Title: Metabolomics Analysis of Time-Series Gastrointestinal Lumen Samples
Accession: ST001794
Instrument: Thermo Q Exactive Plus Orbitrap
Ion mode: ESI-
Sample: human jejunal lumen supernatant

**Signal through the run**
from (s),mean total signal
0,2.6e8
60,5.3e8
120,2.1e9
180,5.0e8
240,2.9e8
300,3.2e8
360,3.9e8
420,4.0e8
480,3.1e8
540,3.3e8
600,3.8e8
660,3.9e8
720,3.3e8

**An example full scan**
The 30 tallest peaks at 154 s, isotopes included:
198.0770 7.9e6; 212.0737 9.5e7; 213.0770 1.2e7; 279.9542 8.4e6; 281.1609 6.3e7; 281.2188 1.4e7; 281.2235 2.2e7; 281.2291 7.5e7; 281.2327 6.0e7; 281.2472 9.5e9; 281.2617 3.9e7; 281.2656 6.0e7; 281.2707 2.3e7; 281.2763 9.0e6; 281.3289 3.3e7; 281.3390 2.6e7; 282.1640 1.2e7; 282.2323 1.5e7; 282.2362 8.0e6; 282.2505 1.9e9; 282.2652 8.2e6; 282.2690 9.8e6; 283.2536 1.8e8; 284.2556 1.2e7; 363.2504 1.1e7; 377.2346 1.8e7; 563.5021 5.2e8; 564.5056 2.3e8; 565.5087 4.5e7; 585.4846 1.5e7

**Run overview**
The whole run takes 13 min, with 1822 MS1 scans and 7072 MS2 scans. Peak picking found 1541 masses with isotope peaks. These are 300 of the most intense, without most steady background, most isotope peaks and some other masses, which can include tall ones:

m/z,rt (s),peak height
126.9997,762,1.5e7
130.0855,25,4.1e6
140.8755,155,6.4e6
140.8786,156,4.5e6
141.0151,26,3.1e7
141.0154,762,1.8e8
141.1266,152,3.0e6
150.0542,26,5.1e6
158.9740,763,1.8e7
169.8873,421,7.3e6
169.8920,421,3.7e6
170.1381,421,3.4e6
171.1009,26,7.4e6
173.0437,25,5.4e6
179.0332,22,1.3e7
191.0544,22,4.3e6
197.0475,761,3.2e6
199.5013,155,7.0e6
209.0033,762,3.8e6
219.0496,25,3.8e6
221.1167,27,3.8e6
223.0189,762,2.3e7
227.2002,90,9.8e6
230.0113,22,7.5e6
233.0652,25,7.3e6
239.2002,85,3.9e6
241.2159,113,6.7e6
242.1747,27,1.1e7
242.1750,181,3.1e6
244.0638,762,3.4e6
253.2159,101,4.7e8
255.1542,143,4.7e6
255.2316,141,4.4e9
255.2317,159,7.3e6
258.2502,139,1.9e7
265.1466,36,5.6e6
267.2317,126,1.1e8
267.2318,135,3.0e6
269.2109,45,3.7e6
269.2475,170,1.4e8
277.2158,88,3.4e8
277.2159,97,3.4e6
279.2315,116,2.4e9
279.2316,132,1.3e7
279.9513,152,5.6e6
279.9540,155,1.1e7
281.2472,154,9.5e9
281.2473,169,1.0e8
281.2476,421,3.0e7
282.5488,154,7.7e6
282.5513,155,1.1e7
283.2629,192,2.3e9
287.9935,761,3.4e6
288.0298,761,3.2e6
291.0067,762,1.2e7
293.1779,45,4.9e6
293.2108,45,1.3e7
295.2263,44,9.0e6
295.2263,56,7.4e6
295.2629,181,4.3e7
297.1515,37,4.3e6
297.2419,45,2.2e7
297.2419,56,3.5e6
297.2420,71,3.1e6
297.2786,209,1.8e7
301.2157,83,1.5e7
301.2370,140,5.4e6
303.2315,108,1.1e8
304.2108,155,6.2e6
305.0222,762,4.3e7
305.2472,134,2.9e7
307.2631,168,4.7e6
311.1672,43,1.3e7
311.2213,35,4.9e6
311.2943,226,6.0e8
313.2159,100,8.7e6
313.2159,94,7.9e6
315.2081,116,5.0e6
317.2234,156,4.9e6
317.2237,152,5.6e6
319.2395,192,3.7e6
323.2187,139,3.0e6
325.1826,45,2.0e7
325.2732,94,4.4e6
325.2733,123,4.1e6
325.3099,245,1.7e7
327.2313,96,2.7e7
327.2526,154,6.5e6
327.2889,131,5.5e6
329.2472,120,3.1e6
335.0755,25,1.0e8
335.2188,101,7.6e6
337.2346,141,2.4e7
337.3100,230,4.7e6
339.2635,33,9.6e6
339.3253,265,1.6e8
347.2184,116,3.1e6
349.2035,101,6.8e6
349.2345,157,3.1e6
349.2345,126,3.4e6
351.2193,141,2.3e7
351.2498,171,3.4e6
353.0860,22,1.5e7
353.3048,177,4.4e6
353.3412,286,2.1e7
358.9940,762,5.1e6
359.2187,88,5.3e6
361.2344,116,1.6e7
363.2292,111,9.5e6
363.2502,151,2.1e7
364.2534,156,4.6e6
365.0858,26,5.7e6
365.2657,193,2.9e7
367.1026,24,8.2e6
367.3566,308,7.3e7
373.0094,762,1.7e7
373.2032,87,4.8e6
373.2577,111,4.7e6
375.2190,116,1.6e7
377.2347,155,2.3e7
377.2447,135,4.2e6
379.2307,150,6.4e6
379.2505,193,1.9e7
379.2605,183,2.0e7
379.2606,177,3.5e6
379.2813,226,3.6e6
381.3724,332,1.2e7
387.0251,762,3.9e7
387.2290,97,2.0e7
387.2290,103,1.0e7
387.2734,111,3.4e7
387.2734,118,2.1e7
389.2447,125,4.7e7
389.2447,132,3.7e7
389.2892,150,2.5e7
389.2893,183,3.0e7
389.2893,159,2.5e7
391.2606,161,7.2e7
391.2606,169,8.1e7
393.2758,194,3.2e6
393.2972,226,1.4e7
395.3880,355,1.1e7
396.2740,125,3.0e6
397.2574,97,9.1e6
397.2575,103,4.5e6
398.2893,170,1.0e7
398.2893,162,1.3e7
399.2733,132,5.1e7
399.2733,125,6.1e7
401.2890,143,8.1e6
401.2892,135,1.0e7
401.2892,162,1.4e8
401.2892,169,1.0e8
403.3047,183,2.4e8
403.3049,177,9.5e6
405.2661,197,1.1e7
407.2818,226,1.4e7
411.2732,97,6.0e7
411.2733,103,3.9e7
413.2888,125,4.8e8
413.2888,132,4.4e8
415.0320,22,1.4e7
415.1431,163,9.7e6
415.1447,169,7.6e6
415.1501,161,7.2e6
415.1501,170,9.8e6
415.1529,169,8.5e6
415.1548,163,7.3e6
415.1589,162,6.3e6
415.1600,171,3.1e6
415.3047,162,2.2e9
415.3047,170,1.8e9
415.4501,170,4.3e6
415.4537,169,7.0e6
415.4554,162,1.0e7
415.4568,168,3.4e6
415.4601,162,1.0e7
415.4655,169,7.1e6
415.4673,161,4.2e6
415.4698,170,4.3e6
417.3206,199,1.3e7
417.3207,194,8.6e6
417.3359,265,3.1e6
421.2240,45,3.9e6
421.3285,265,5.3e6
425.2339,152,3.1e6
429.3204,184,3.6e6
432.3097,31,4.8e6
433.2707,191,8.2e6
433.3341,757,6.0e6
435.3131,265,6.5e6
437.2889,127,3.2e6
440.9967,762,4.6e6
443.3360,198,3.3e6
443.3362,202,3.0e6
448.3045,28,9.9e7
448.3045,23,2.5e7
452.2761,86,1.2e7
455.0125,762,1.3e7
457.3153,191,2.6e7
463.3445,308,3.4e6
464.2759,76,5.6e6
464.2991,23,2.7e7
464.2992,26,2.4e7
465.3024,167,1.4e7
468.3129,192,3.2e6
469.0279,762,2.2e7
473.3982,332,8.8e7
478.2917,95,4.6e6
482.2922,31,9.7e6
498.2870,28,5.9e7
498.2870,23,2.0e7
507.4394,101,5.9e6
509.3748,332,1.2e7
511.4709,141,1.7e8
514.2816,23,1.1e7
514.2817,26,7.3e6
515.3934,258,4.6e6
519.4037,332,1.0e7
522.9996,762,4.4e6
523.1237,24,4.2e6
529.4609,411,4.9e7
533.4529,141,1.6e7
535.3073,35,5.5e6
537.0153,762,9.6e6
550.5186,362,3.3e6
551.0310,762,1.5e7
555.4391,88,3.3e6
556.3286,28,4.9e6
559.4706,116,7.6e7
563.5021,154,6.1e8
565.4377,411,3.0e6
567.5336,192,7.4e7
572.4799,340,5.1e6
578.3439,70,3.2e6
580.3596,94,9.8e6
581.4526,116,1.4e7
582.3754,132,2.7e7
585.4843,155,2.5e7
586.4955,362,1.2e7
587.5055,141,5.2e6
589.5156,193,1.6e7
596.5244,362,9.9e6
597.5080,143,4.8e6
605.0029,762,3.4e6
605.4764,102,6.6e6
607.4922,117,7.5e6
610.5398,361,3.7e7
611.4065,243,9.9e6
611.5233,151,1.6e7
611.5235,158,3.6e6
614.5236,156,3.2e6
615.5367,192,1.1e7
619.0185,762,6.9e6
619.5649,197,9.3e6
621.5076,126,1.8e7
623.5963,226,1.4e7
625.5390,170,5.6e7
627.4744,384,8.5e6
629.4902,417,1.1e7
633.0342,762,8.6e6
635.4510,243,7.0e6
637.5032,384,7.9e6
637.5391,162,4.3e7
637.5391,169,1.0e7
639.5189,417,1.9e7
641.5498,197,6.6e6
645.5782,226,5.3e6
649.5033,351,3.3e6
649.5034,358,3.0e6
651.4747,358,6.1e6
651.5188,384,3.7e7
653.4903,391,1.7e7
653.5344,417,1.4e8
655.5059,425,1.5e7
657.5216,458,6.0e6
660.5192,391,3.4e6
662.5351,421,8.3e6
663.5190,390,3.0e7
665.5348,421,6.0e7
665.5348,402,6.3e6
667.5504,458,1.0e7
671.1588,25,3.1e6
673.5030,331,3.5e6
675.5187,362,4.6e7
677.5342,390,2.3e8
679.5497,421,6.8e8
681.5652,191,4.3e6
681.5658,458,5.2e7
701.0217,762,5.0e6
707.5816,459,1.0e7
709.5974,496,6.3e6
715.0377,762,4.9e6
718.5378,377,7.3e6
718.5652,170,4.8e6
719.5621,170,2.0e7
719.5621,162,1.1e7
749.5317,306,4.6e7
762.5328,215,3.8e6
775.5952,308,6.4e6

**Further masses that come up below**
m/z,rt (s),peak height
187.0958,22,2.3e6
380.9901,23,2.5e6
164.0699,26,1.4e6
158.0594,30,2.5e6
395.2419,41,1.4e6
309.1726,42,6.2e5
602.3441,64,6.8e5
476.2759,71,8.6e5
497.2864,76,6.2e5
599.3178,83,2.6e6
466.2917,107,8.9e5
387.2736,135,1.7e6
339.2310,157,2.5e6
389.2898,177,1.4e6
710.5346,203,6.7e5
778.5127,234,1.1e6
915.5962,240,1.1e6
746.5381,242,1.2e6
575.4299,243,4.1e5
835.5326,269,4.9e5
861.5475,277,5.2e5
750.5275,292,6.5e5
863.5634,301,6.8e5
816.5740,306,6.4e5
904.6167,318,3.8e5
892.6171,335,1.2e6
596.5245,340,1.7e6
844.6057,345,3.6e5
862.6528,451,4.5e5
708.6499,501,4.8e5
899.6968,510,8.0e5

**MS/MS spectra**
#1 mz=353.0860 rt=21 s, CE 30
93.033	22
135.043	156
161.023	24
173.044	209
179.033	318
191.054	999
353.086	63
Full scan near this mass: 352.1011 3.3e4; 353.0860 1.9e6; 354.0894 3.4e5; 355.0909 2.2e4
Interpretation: C16H18O9, seen as [M-H]-. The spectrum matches Chlorogenic Acid, O=C(C=Cc1ccc(O)c(O)c1)OC1CC(O)(C(=O)O)CC(O)C1O (MSI level 2). The isomer Cryptochlorogenic acid (O=C(C=Cc1ccc(O)c(O)c1)OC1C(O)CC(O)(C(=O)O)CC1O) fits about as well.
Peaks: 135.043: C8H7O2-; 161.023: C9H5O3-; 173.044: C7H9O5-; 179.033: C9H7O4-; 191.054: C7H11O6-; 353.086: precursor

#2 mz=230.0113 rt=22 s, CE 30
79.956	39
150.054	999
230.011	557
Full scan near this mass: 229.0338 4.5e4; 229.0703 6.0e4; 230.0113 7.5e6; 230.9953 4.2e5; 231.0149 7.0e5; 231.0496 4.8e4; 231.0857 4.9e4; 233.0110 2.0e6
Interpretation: [M-H]- of C8H9NO5S: Paracetamol sulfate, CC(=O)Nc1ccc(OS(=O)(=O)O)cc1. Estimated probability 0.96.
Chance of each structure for C8H9NO5S [M-H]-: Paracetamol sulfate, CC(=O)Nc1ccc(OS(=O)(=O)O)cc1 (96%); none of these (4%)
Peaks: 150.054: C8H8NO2- from *Oc1ccc(NC(C)=O)cc1; 230.011: precursor

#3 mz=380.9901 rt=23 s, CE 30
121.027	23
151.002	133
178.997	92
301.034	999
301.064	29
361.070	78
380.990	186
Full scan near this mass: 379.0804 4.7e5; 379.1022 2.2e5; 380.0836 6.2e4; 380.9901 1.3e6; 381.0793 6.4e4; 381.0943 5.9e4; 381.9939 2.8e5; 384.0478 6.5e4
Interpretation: [M-H]- of C15H10O10S; a weak lead is quercetin 3'-sulfate, O=c1c(O)c(-c2ccc(O)c(OS(=O)(=O)O)c2)oc2cc(O)cc(O)c12 or something close to it. Estimated probability 0.52.
Peaks: 301.034: C15H9O7- (SO3 lost); 380.990: precursor

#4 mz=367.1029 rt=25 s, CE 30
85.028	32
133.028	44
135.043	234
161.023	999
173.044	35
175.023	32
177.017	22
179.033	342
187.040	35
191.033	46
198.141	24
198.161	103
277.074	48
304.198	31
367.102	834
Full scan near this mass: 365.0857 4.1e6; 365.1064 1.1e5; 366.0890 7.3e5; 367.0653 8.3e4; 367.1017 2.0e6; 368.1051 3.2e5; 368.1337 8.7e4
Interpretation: [M-H]- of C17H20O9. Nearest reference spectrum Methyl chlorogenate, COC(=O)C1(O)CC(O)C(O)C(OC(=O)C=Cc2ccc(O)c(O)c2)C1; the fit is partial, so an isomer is as likely.
Peaks: 85.028: C4H5O2-; 133.028: C8H5O2-; 135.043: C8H7O2-; 161.023: C9H5O3-; 173.044: C7H9O5-; 179.033: C9H7O4-; 367.102: precursor

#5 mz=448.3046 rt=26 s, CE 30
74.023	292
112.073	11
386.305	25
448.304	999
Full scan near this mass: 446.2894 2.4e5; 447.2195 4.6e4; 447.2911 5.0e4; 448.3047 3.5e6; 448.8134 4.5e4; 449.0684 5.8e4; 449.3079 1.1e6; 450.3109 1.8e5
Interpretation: Glycoursodeoxycholic acid, CC(CCC(=O)NCC(=O)O)C1CCC2C3C(O)CC4CC(O)CCC4(C)C3CCC12C or a close isomer (C26H43NO5, [M-H]-). Estimated probability 0.95.
Peaks: 74.023: C2H4NO2-; 386.305: C25H40NO2- (CH2O3 lost); 448.304: precursor

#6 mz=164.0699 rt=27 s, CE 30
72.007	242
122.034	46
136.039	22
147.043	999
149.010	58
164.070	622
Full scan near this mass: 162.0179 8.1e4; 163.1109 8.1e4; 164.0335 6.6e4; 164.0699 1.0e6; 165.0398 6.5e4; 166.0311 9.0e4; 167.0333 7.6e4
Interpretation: [M-H]- of C9H11NO2: Phenylalanine, NC(Cc1ccccc1)C(=O)O. Estimated probability 0.97.
Chance of each structure for C9H11NO2 [M-H]-: Phenylalanine, NC(Cc1ccccc1)C(=O)O (97%); none of these (3%)
Peaks: 147.043: C9H7O2- (NH3 lost); 164.070: precursor

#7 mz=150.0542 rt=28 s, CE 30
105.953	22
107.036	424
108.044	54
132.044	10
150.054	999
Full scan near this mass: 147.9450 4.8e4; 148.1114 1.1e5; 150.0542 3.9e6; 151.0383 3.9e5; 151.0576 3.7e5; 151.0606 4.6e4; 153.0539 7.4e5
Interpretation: Likely Acetaminophen, CC(=O)Nc1ccc(O)cc1 (C8H9NO2, [M-H]-). This scan alone may not settle the call. Estimated probability 0.80.
Chance of each structure for C8H9NO2 [M-H]-: Acetaminophen, CC(=O)Nc1ccc(O)cc1 (80%); 5-(2-oxopropyl)-1H-pyridin-2-one, CC(=O)Cc1ccc(=O)[nH]c1 (4%); none of these (16%)
Peaks: 107.036: C6H5NO-•; 108.044: C6H6NO- (C2H2O lost); 150.054: precursor

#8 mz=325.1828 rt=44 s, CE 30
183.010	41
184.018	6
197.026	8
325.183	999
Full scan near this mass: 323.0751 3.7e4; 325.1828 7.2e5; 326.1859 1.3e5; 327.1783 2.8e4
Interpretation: [M-H]- of C18H30O3S; a weak lead is 4-dodecan-6-ylbenzenesulfonic acid, CCCCCCC(CCCCC)c1ccc(S(=O)(=O)O)cc1 or something close to it. Estimated probability 0.52. Likely class: Benzene and substituted derivatives.
Peaks: 183.010: C8H7O3S-; 184.018: C8H8O3S-•; 197.026: C9H9O3S-; 325.183: precursor

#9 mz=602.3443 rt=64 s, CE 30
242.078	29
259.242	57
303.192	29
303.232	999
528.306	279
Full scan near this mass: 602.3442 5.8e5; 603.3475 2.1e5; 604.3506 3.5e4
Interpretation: Probably LPC 20:4, C28H50NO7P, as [M+CH3COO]-. Estimated probability 0.81.
Peaks: 259.242: C19H31-; 303.232: C20H31O2-; 528.306: C27H47NO7P- (C3H6O2 lost)

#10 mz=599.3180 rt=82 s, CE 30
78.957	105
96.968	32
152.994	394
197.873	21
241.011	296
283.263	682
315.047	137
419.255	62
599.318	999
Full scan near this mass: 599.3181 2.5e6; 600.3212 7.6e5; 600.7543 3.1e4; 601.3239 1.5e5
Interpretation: LPI 18:0, C27H53O12P, [M-H]-; lysophosphatidylinositol by its class-specific fragments. Branching and the place of the chain on the backbone are not determined.
Peaks: 78.957: O3P-; 152.994: C3H6O5P-; 241.011: C6H10O8P-; 283.263: C18H35O2-; 419.255: C21H40O6P-; 599.318: precursor

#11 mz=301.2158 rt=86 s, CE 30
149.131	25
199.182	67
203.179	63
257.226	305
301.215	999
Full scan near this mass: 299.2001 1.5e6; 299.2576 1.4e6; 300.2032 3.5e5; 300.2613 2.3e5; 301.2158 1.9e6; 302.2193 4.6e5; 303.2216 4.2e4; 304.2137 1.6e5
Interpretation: Probably FA 20:5, C20H30O2, as [M-H]-. Estimated probability 0.78.
Peaks: 203.179: C15H23- (C5H6O2 lost); 257.226: C19H29- (CO2 lost); 301.215: precursor

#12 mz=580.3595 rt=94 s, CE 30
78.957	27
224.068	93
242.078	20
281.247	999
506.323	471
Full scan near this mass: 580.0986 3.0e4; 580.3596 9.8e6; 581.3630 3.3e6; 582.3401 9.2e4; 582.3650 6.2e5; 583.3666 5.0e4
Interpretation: A weak lead: LPC 18:1, C26H52NO7P, [M+CH3COO]-. Estimated probability 0.57.
Peaks: 224.068: C7H15NO5P-; 281.247: C18H33O2-; 506.323: C25H49NO7P- (C3H6O2 lost)

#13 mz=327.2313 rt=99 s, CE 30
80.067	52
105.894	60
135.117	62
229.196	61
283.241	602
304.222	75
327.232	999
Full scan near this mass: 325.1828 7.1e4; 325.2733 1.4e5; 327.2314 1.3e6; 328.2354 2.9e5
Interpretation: [M-H]- of FA 22:6, C22H32O2. Estimated probability 0.94.
Peaks: 135.117: C10H15-; 229.196: C17H25- (C5H6O2 lost); 283.241: C21H31- (CO2 lost); 327.232: precursor

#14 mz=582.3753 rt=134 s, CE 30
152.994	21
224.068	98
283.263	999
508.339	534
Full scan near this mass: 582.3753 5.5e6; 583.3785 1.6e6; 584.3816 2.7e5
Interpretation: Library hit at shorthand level: LPC 18:0 | C26H54NO7P | [M+CH3COO]-. Branching and the place of the chain on the backbone are not determined.
Peaks: 152.994: C3H6O5P-; 224.068: C7H15NO5P-; 283.263: C18H35O2-; 508.339: C25H51NO7P- (C3H6O2 lost)

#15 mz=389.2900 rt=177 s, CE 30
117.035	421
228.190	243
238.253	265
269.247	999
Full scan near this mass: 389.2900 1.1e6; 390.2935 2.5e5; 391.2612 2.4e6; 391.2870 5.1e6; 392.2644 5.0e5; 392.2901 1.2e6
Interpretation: A weak lead: MG 17:0, C20H40O4, [M+HCOO]-. Estimated probability 0.53.
Peaks: 117.035: C8H5O-; 269.247: C17H33O2-

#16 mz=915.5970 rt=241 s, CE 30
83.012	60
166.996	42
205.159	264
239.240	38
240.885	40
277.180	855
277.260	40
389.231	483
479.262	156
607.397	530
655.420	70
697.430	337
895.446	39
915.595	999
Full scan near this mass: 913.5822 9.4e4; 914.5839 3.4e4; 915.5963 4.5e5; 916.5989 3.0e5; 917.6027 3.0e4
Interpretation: [M-H]- of C56H84O10; best candidate, uncertain: CC(C)(C)c1cc(CCC(=O)OCC(CO)(COC(=O)CCc2cc(C(C)(C)C)c(O)c(C(C)(C)C)c2)COC(=O)CCc2cc(C(C)(C)C)c(O)c(C(C)(C)C)c2)cc(C(C)(C)C)c1O. Estimated probability 0.62.
Chance of each structure for C56H84O10 [M-H]-: CC(C)(C)c1cc(CCC(=O)OCC(CO)(COC(=O)CCc2cc(C(C)(C)C)c(O)c(C(C)(C)C)c2)COC(=O)CCc2cc(C(C)(C)C)c(O)c(C(C)(C)C)c2)cc(C(C)(C)C)c1O (62%); none of these (38%)
Peaks: 205.159: C14H21O-; 277.180: C17H25O3-; 389.231: C23H33O5-; 479.262: C26H39O8-; 607.397: C38H55O6-; 655.420: C39H59O8-; 697.430: C41H61O9-; 915.595: precursor

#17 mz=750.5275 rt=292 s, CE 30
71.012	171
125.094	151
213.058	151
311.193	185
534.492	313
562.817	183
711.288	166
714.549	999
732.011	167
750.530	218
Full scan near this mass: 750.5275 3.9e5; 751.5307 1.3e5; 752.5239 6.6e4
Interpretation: A weak lead: HexCer 34:1;O3, C40H77NO9, [M+Cl]-. This scan alone may not settle the call. Estimated probability 0.70.
Peaks: 71.012: C3H3O2-; 714.549: C40H76NO9- (HCl lost); 750.530: precursor

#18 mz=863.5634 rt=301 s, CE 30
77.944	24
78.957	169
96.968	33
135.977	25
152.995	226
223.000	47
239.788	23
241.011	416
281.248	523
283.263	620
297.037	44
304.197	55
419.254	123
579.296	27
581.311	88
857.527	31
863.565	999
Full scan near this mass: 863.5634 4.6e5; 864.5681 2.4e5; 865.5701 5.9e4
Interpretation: [M-H]- of PI 18:0_18:1, C45H85O13P (rule-based lipid annotation).
Peaks: 152.995: C3H6O5P-; 223.000: C6H8O7P-; 281.248: C18H33O2-; 283.263: C18H35O2-; 863.565: precursor

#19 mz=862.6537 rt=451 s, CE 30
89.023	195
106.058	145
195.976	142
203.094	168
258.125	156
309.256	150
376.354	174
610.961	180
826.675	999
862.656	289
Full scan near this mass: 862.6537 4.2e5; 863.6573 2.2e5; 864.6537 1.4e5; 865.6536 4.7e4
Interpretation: Probably HexCer 42:1;O3, C48H93NO9, as [M+Cl]-. This scan alone may not settle the call. Estimated probability 0.70.
Peaks: 89.023: C3H5O3-; 203.094: C12H13NO2-•; 258.125: C13H21ClNO2-; 309.256: C23H33-; 376.354: C25H46NO-; 826.675: C48H92NO9- (HCl lost); 862.656: precursor

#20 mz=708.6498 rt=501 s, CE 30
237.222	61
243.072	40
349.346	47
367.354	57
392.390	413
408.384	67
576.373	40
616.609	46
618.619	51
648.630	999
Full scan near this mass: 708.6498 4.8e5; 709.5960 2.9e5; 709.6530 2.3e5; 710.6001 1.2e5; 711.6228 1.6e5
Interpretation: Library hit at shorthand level: Cer 42:1;O2 | C42H83NO3 | [M+CH3COO]-.
Peaks: 237.222: C16H29O-; 349.346: C24H45O-; 392.390: C26H50NO-; 408.384: C26H50NO2-; 618.619: C41H80NO2- (C3H6O3 lost); 648.630: C42H82NO3- (C2H4O2 lost)

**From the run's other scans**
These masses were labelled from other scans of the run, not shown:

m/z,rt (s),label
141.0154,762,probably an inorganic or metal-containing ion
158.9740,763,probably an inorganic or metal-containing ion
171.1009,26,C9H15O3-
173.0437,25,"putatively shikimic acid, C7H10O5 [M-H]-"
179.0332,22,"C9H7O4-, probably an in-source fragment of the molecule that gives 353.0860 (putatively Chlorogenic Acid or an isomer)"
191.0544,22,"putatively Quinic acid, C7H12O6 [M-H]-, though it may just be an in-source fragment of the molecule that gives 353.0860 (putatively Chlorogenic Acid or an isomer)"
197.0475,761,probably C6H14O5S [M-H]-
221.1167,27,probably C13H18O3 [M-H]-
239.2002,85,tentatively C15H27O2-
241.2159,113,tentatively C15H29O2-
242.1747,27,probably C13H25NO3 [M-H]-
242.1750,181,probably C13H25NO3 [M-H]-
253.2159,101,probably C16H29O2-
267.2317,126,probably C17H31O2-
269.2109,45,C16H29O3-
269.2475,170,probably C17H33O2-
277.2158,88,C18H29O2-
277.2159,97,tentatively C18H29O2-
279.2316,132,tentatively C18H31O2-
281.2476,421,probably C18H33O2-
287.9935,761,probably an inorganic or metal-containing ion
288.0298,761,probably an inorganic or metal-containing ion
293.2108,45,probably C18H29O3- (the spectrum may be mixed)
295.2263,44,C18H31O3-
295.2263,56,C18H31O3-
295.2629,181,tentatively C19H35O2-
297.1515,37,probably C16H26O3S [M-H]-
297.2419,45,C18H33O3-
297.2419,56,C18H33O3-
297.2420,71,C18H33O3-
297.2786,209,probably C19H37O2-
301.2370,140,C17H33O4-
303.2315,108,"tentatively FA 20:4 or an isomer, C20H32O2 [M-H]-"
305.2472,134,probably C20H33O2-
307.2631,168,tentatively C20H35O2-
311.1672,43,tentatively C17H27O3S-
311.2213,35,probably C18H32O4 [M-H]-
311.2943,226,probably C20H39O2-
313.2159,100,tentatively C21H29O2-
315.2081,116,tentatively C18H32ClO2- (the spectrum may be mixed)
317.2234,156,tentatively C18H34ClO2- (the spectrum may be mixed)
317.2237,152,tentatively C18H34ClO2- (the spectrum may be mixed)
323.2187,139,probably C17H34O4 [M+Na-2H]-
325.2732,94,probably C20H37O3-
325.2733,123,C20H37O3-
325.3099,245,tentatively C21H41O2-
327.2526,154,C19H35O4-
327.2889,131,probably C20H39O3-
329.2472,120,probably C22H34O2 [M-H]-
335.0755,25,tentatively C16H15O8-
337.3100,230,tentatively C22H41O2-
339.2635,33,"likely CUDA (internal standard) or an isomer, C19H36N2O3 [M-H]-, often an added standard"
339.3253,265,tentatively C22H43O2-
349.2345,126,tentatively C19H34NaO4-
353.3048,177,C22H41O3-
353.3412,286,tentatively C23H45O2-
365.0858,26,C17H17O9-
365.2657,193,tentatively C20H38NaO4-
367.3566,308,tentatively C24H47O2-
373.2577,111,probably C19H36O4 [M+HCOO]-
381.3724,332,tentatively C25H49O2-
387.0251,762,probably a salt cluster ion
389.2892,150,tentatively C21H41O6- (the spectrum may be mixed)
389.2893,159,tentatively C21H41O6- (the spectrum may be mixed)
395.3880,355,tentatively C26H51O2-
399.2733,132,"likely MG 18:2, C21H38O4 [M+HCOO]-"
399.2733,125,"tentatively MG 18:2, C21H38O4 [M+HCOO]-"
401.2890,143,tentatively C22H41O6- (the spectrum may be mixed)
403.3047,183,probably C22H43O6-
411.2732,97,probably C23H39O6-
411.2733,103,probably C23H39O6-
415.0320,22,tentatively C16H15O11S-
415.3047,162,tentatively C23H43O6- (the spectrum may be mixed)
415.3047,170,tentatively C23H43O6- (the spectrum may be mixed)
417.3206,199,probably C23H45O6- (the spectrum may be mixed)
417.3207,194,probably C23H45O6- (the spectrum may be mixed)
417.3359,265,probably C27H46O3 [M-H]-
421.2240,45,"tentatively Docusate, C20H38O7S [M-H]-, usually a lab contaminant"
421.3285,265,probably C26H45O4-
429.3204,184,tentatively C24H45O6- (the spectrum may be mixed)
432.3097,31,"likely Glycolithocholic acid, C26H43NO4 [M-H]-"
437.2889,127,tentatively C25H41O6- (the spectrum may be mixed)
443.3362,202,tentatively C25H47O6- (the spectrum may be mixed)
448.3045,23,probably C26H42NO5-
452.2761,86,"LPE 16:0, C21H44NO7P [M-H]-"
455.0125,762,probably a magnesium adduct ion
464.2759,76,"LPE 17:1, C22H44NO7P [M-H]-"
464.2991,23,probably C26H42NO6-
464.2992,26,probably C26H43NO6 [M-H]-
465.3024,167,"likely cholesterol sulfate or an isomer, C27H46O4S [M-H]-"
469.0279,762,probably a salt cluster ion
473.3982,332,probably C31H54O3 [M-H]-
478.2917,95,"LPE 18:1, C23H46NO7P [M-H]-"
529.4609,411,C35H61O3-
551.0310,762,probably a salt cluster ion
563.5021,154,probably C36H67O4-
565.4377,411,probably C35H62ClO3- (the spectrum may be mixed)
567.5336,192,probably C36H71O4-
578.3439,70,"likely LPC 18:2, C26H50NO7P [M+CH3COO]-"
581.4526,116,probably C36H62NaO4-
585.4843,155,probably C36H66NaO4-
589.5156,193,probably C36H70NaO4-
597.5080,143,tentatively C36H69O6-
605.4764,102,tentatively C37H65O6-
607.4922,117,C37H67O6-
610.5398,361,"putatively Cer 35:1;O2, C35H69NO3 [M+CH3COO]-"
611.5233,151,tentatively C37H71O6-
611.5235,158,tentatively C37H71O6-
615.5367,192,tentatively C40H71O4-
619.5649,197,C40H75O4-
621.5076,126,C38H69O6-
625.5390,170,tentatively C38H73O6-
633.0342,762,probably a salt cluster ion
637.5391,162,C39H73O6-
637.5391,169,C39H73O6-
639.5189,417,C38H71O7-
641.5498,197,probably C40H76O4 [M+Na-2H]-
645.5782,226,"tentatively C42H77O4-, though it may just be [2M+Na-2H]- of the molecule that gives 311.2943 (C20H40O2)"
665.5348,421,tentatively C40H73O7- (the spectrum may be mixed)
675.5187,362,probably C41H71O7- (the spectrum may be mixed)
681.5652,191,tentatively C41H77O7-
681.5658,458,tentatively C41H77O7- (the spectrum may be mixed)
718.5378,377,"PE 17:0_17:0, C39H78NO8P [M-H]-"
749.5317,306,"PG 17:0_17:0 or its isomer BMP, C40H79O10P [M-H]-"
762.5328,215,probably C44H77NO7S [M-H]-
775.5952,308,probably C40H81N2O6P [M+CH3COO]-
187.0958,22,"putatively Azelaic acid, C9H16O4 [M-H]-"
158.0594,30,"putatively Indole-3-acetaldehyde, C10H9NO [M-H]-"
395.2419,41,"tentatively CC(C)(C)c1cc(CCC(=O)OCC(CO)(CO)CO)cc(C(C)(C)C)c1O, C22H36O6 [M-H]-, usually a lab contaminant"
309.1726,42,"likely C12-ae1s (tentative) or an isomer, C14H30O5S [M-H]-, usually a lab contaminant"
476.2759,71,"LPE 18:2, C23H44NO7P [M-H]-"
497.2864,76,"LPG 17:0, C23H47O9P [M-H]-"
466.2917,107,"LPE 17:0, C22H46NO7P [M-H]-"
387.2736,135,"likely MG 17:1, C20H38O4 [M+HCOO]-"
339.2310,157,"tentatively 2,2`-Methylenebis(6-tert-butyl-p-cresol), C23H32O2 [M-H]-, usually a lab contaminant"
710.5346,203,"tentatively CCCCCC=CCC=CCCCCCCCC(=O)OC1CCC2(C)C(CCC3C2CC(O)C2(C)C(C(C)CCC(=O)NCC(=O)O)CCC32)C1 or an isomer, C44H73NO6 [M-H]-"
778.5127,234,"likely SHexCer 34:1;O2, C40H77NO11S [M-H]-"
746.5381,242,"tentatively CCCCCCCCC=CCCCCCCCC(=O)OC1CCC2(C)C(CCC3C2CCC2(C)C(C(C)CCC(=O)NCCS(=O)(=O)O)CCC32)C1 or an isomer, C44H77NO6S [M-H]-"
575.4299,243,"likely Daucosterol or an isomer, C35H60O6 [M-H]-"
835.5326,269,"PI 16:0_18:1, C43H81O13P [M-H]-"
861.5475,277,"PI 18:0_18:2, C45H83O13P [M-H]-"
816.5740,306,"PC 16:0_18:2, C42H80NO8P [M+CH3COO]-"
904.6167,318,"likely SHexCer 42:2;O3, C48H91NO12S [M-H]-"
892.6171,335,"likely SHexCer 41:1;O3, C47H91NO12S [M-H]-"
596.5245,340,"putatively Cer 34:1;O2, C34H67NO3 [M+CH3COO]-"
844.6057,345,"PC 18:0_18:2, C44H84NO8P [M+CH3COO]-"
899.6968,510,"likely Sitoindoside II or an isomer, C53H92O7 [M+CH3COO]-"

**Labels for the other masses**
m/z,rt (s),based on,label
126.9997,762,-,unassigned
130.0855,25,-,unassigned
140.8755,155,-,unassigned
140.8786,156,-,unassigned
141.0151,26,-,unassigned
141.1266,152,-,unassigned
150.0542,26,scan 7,"likely Acetaminophen, C8H9NO2 [M-H]-"
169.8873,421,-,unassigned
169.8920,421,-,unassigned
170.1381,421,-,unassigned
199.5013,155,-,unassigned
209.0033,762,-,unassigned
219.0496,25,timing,probably [M+HCOO]- of the molecule that gives 173.0437 (putatively shikimic acid)
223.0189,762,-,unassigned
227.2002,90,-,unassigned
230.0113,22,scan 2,"Paracetamol sulfate, C8H9NO5S [M-H]-"
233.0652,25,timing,probably [M+CH3COO]- of the molecule that gives 173.0437 (putatively shikimic acid)
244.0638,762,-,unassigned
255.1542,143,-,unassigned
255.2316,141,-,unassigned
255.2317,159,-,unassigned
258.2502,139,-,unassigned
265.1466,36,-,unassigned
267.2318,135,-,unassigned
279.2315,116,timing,probably [M-H]- of the molecule that gives 315.2081 (tentatively C18H32O2)
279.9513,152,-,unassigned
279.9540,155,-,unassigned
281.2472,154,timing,probably [M-H]- of the molecule that gives 317.2234 (tentatively C18H34O2)
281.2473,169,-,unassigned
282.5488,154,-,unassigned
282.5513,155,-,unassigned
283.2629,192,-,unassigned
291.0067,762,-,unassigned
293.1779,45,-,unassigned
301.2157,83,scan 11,"likely FA 20:5, C20H30O2 [M-H]-"
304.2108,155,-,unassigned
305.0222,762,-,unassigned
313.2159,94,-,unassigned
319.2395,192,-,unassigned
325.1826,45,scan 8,"tentatively 4-dodecan-6-ylbenzenesulfonic acid or an isomer, C18H30O3S [M-H]-, usually a lab contaminant"
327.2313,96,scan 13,"FA 22:6, C22H32O2 [M-H]-"
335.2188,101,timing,probably [M-H+CH3COONa]- of the molecule that gives 253.2159 (C16H30O2)
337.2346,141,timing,probably [M-H+CH3COONa]- of the molecule that gives 301.2370 (C16H32O2)
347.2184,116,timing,probably [M-H+HCOONa]- of the molecule that gives 315.2081 (tentatively C18H32O2)
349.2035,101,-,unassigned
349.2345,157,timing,probably [M-H+HCOONa]- of the molecule that gives 317.2234 (tentatively C18H34O2)
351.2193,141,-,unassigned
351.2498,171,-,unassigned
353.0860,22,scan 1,"putatively Chlorogenic Acid or an isomer, C16H18O9 [M-H]-"
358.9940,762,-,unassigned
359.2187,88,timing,probably [M-H+CH3COONa]- of the molecule that gives 277.2158 (C18H30O2)
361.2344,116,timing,probably [M-H+CH3COONa]- of the molecule that gives 315.2081 (tentatively C18H32O2)
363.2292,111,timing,probably [M+Cl]- of the molecule that gives 373.2577 (C19H36O4)
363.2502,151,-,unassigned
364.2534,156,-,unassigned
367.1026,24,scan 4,"tentatively Methyl chlorogenate or an isomer, C17H20O9 [M-H]-"
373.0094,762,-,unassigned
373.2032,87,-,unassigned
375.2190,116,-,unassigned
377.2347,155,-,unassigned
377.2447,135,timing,probably [M+Cl]- of the molecule that gives 387.2736 (likely MG 17:1)
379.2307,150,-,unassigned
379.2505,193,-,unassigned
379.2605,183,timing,probably [M+Cl]- of the molecule that gives 403.3047 (C20H40O4)
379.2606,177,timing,probably [M+Cl]- of the molecule that gives 389.2898 (tentatively MG 17:0)
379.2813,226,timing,probably [M-H+HCOONa]- of the molecule that gives 311.2943 (C20H40O2)
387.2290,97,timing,probably [M+Cl]- of the molecule that gives 411.2732 (C21H36O4)
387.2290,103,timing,probably [M+Cl]- of the molecule that gives 411.2733 (C21H36O4)
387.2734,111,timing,probably [M+CH3COO]- of the molecule that gives 373.2577 (C19H36O4)
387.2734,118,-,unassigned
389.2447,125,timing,probably [M+Cl]- of the molecule that gives 399.2733 (tentatively MG 18:2)
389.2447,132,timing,probably [M+Cl]- of the molecule that gives 399.2733 (likely MG 18:2)
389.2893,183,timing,probably [M+HCOO]- of the molecule that gives 403.3047 (C20H40O4)
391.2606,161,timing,probably [M+Cl]- of the molecule that gives 415.3047 (tentatively C21H40O4)
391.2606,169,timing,probably [M+Cl]- of the molecule that gives 415.3047 (tentatively C21H40O4)
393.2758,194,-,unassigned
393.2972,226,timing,probably [M-H+CH3COONa]- of the molecule that gives 311.2943 (C20H40O2)
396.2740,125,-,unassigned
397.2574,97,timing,probably [M+HCOO]- of the molecule that gives 411.2732 (C21H36O4)
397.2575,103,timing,probably [M+HCOO]- of the molecule that gives 411.2733 (C21H36O4)
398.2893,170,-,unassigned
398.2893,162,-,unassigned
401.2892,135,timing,probably [M+CH3COO]- of the molecule that gives 387.2736 (likely MG 17:1)
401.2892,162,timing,probably [M+HCOO]- of the molecule that gives 415.3047 (tentatively C21H40O4)
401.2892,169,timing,probably [M+HCOO]- of the molecule that gives 415.3047 (tentatively C21H40O4)
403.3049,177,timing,probably [M+CH3COO]- of the molecule that gives 389.2898 (tentatively MG 17:0)
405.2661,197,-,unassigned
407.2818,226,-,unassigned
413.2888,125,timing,probably [M+CH3COO]- of the molecule that gives 399.2733 (tentatively MG 18:2)
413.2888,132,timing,probably [M+CH3COO]- of the molecule that gives 399.2733 (likely MG 18:2)
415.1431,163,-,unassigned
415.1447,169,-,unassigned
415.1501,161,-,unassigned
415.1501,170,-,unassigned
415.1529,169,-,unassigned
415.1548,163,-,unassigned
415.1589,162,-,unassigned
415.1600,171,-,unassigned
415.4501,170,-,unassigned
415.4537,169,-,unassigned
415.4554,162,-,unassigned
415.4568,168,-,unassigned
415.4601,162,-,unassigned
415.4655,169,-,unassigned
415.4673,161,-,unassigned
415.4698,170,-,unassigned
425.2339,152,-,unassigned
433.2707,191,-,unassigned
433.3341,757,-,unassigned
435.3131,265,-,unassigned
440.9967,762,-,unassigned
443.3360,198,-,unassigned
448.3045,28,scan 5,"Glycoursodeoxycholic acid or an isomer, C26H43NO5 [M-H]-"
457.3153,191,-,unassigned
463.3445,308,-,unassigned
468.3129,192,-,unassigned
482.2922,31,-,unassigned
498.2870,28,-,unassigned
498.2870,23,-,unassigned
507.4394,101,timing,probably [2M-H]- of the molecule that gives 253.2159 (C16H30O2)
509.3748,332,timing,probably [M+Cl]- of the molecule that gives 473.3982 (C31H54O3)
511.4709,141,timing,probably [2M-H]- of the molecule that gives 301.2370 (C16H32O2)
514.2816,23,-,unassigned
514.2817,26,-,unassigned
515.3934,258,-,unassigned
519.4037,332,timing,probably [M+HCOO]- of the molecule that gives 473.3982 (C31H54O3)
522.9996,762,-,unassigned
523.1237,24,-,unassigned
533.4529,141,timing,probably [2M+Na-2H]- of the molecule that gives 301.2370 (C16H32O2)
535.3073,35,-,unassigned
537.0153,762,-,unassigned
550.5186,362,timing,probably [M-H]- of the molecule that gives 610.5398 (putatively Cer 35:1;O2)
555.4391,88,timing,probably [2M-H]- of the molecule that gives 277.2158 (C18H30O2)
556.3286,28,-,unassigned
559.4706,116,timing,probably [2M-H]- of the molecule that gives 315.2081 (tentatively C18H32O2)
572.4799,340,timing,probably [M+Cl]- of the molecule that gives 596.5245 (putatively Cer 34:1;O2)
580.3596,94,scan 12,"tentatively LPC 18:1, C26H52NO7P [M+CH3COO]-"
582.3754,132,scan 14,"putatively LPC 18:0, C26H54NO7P [M+CH3COO]-"
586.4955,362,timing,probably [M+Cl]- of the molecule that gives 610.5398 (putatively Cer 35:1;O2)
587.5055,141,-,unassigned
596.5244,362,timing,probably [M+HCOO]- of the molecule that gives 610.5398 (putatively Cer 35:1;O2)
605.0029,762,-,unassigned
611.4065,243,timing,probably [M+Cl]- of the molecule that gives 575.4299 (likely Daucosterol or an isomer)
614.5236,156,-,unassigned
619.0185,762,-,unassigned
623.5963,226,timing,probably [2M-H]- of the molecule that gives 311.2943 (C20H40O2)
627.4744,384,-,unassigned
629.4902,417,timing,probably [M+Cl]- of the molecule that gives 639.5189 (C37H70O5)
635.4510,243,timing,probably [M+CH3COO]- of the molecule that gives 575.4299 (likely Daucosterol or an isomer)
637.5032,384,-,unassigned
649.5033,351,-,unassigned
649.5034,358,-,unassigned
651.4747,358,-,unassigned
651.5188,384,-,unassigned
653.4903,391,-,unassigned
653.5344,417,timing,probably [M+CH3COO]- of the molecule that gives 639.5189 (C37H70O5)
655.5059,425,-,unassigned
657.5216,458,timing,probably [M+Cl]- of the molecule that gives 681.5658 (tentatively C39H74O5)
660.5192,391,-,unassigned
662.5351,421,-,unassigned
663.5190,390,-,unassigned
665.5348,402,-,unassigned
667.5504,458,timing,probably [M+HCOO]- of the molecule that gives 681.5658 (tentatively C39H74O5)
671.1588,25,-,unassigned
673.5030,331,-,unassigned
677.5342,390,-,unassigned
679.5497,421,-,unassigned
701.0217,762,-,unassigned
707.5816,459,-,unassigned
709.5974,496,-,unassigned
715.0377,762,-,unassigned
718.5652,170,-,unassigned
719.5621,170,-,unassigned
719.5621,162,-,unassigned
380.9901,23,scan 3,"tentatively quercetin 3'-sulfate or an isomer, C15H10O10S [M-H]-"
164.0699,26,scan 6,"Phenylalanine, C9H11NO2 [M-H]-"
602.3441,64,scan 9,"likely LPC 20:4, C28H50NO7P [M+CH3COO]-"
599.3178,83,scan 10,"LPI 18:0, C27H53O12P [M-H]-"
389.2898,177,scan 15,"tentatively MG 17:0, C20H40O4 [M+HCOO]-"
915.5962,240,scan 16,"tentatively CC(C)(C)c1cc(CCC(=O)OCC(CO)(COC(=O)CCc2cc(C(C)(C)C)c(O)c(C(C)(C)C)c2)COC(=O)CCc2cc(C(C)(C)C)c(O)c(C(C)(C)C)c2)cc(C(C)(C)C)c1O, C56H84O10 [M-H]-, usually a lab contaminant"
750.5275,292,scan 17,"tentatively HexCer 34:1;O3, C40H77NO9 [M+Cl]-"
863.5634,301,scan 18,"PI 18:0_18:1, C45H85O13P [M-H]-"
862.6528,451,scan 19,"likely HexCer 42:1;O3, C48H93NO9 [M+Cl]-"
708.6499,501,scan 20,"putatively Cer 42:1;O2, C42H83NO3 [M+CH3COO]-"

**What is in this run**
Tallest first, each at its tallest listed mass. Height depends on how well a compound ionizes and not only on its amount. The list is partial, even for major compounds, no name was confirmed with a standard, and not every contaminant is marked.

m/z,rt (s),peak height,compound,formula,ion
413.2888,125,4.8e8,tentatively MG 18:2,C21H38O4,probably [M+CH3COO]-
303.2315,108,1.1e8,tentatively FA 20:4 or an isomer,C20H32O2,[M-H]-
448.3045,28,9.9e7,Glycoursodeoxycholic acid or an isomer,C26H43NO5,[M-H]-
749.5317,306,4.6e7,PG 17:0_17:0 or its isomer BMP,C40H79O10P,[M-H]-
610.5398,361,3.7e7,putatively Cer 35:1;O2,C35H69NO3,[M+CH3COO]-
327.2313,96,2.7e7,FA 22:6,C22H32O2,[M-H]-
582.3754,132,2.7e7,putatively LPC 18:0,C26H54NO7P,[M+CH3COO]-
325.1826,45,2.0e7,"tentatively 4-dodecan-6-ylbenzenesulfonic acid or an isomer, usually a lab contaminant",C18H30O3S,[M-H]-
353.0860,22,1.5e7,putatively Chlorogenic Acid or an isomer,C16H18O9,[M-H]-
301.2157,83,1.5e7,likely FA 20:5,C20H30O2,[M-H]-
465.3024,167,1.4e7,likely cholesterol sulfate or an isomer,C27H46O4S,[M-H]-
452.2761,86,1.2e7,LPE 16:0,C21H44NO7P,[M-H]-
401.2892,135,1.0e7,likely MG 17:1,C20H38O4,probably [M+CH3COO]-
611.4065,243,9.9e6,likely Daucosterol or an isomer,C35H60O6,probably [M+Cl]-
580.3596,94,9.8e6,tentatively LPC 18:1,C26H52NO7P,[M+CH3COO]-
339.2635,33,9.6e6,"likely CUDA (internal standard) or an isomer, often an added standard",C19H36N2O3,[M-H]-
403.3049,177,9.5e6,tentatively MG 17:0,C20H40O4,probably [M+CH3COO]-
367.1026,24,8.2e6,tentatively Methyl chlorogenate or an isomer,C17H20O9,[M-H]-
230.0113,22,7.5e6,Paracetamol sulfate,C8H9NO5S,[M-H]-
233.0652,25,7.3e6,putatively shikimic acid,C7H10O5,probably [M+CH3COO]-
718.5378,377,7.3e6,PE 17:0_17:0,C39H78NO8P,[M-H]-
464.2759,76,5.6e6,LPE 17:1,C22H44NO7P,[M-H]-
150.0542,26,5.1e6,likely Acetaminophen,C8H9NO2,[M-H]-
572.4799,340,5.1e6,putatively Cer 34:1;O2,C34H67NO3,probably [M+Cl]-
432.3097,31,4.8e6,likely Glycolithocholic acid,C26H43NO4,[M-H]-
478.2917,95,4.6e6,LPE 18:1,C23H46NO7P,[M-H]-
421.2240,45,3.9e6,"tentatively Docusate, usually a lab contaminant",C20H38O7S,[M-H]-
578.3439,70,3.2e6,likely LPC 18:2,C26H50NO7P,[M+CH3COO]-
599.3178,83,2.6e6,LPI 18:0,C27H53O12P,[M-H]-
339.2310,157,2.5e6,"tentatively 2,2`-Methylenebis(6-tert-butyl-p-cresol), usually a lab contaminant",C23H32O2,[M-H]-
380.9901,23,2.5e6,tentatively quercetin 3'-sulfate or an isomer,C15H10O10S,[M-H]-
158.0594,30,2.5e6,putatively Indole-3-acetaldehyde,C10H9NO,[M-H]-
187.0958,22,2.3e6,putatively Azelaic acid,C9H16O4,[M-H]-
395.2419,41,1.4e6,"tentatively CC(C)(C)c1cc(CCC(=O)OCC(CO)(CO)CO)cc(C(C)(C)C)c1O, usually a lab contaminant",C22H36O6,[M-H]-
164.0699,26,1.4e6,Phenylalanine,C9H11NO2,[M-H]-
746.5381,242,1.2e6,tentatively CCCCCCCCC=CCCCCCCCC(=O)OC1CCC2(C)C(CCC3C2CCC2(C)C(C(C)CCC(=O)NCCS(=O)(=O)O)CCC32)C1 or an isomer,C44H77NO6S,[M-H]-
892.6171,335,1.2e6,likely SHexCer 41:1;O3,C47H91NO12S,[M-H]-
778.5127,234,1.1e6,likely SHexCer 34:1;O2,C40H77NO11S,[M-H]-
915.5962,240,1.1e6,"tentatively CC(C)(C)c1cc(CCC(=O)OCC(CO)(COC(=O)CCc2cc(C(C)(C)C)c(O)c(C(C)(C)C)c2)COC(=O)CCc2cc(C(C)(C)C)c(O)c(C(C)(C)C)c2)cc(C(C)(C)C)c1O, usually a lab contaminant",C56H84O10,[M-H]-
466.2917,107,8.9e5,LPE 17:0,C22H46NO7P,[M-H]-
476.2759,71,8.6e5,LPE 18:2,C23H44NO7P,[M-H]-
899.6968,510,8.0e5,likely Sitoindoside II or an isomer,C53H92O7,[M+CH3COO]-
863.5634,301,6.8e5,PI 18:0_18:1,C45H85O13P,[M-H]-
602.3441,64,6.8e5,likely LPC 20:4,C28H50NO7P,[M+CH3COO]-
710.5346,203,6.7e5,tentatively CCCCCC=CCC=CCCCCCCCC(=O)OC1CCC2(C)C(CCC3C2CC(O)C2(C)C(C(C)CCC(=O)NCC(=O)O)CCC32)C1 or an isomer,C44H73NO6,[M-H]-
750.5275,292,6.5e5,tentatively HexCer 34:1;O3,C40H77NO9,[M+Cl]-
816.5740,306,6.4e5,PC 16:0_18:2,C42H80NO8P,[M+CH3COO]-
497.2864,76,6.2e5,LPG 17:0,C23H47O9P,[M-H]-
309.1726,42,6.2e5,"likely C12-ae1s (tentative) or an isomer, usually a lab contaminant",C14H30O5S,[M-H]-
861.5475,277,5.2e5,PI 18:0_18:2,C45H83O13P,[M-H]-
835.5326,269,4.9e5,PI 16:0_18:1,C43H81O13P,[M-H]-
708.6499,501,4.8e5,putatively Cer 42:1;O2,C42H83NO3,[M+CH3COO]-
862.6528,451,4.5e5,likely HexCer 42:1;O3,C48H93NO9,[M+Cl]-
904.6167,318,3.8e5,likely SHexCer 42:2;O3,C48H91NO12S,[M-H]-
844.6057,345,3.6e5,PC 18:0_18:2,C44H84NO8P,[M+CH3COO]-

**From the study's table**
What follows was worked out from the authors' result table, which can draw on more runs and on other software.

## Lipids in human jejunal lumen contents over an 8-hour sampling period (reversed-phase, negative mode)

Jejunal fluid from one human volunteer was collected about every 30 minutes across 8 hours while diet and acetaminophen intake were recorded. Lipid extracts were analysed by reversed-phase chromatography with negative-mode tandem mass spectrometry, which readily detects free fatty acids. In the small intestine, pancreatic lipase releases free fatty acids from dietary triglycerides.

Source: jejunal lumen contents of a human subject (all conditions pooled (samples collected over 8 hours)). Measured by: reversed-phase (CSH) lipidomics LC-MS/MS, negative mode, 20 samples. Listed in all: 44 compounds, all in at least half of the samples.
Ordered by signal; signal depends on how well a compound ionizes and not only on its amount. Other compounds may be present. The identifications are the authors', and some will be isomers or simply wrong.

Molecule	Detected in
Oleic acid	20/20
Palmitic acid	20/20
Linoleic acid	20/20
Stearic acid	20/20
Arachidonic acid	20/20
Linolenic acid	18/20
Palmitoleic acid	20/20
FA 22:6	18/20
Arachidic acid	20/20
Dihomo-gamma-linolenic acid	18/20
Margaric acid	20/20
FA 20:1	20/20
Eicosapentaenoic acid	18/20
FA 24:0	20/20
Behenic acid	20/20
Myristic acid	20/20
LPE 16:0	19/20
Pentadecylic acid	20/20
FA 22:5	18/20
FA 20:2	18/20
Cer 34:1;O2	20/20
FA 20:3	18/20
FA 26:0	20/20
Erucic acid	20/20
FA 15:1	18/20
Lauric acid	20/20
LPE 18:2	19/20
Myristoleic acid	17/20
Capric acid	20/20
FA 8:0	20/20
FA 24:1	18/20
HexCer 14:1;O2/20:0;O	16/20
FA 28:0	20/20
Cer 32:1;O2	18/20
Undecylic acid	20/20
Cer 36:1;O2	19/20
Cer 33:1;O2	18/20
Tridecylic acid	20/20
Cer 34:2;O2	17/20
Cer 42:2;O2	17/20
PC 38:3	10/20
FA 22:2	13/20
GlcCer 38:1;O2	10/20
Cer 39:1;O2	11/20

Oleic, palmitic, linoleic and stearic acid together account for most of the signal, the main fatty acids of common dietary fats, consistent with lipase action on ingested triglycerides. Polyunsaturated acids such as arachidonic, docosahexaenoic and eicosapentaenoic acid are present at lower levels, along with a few ceramides and lysophosphatidylethanolamines.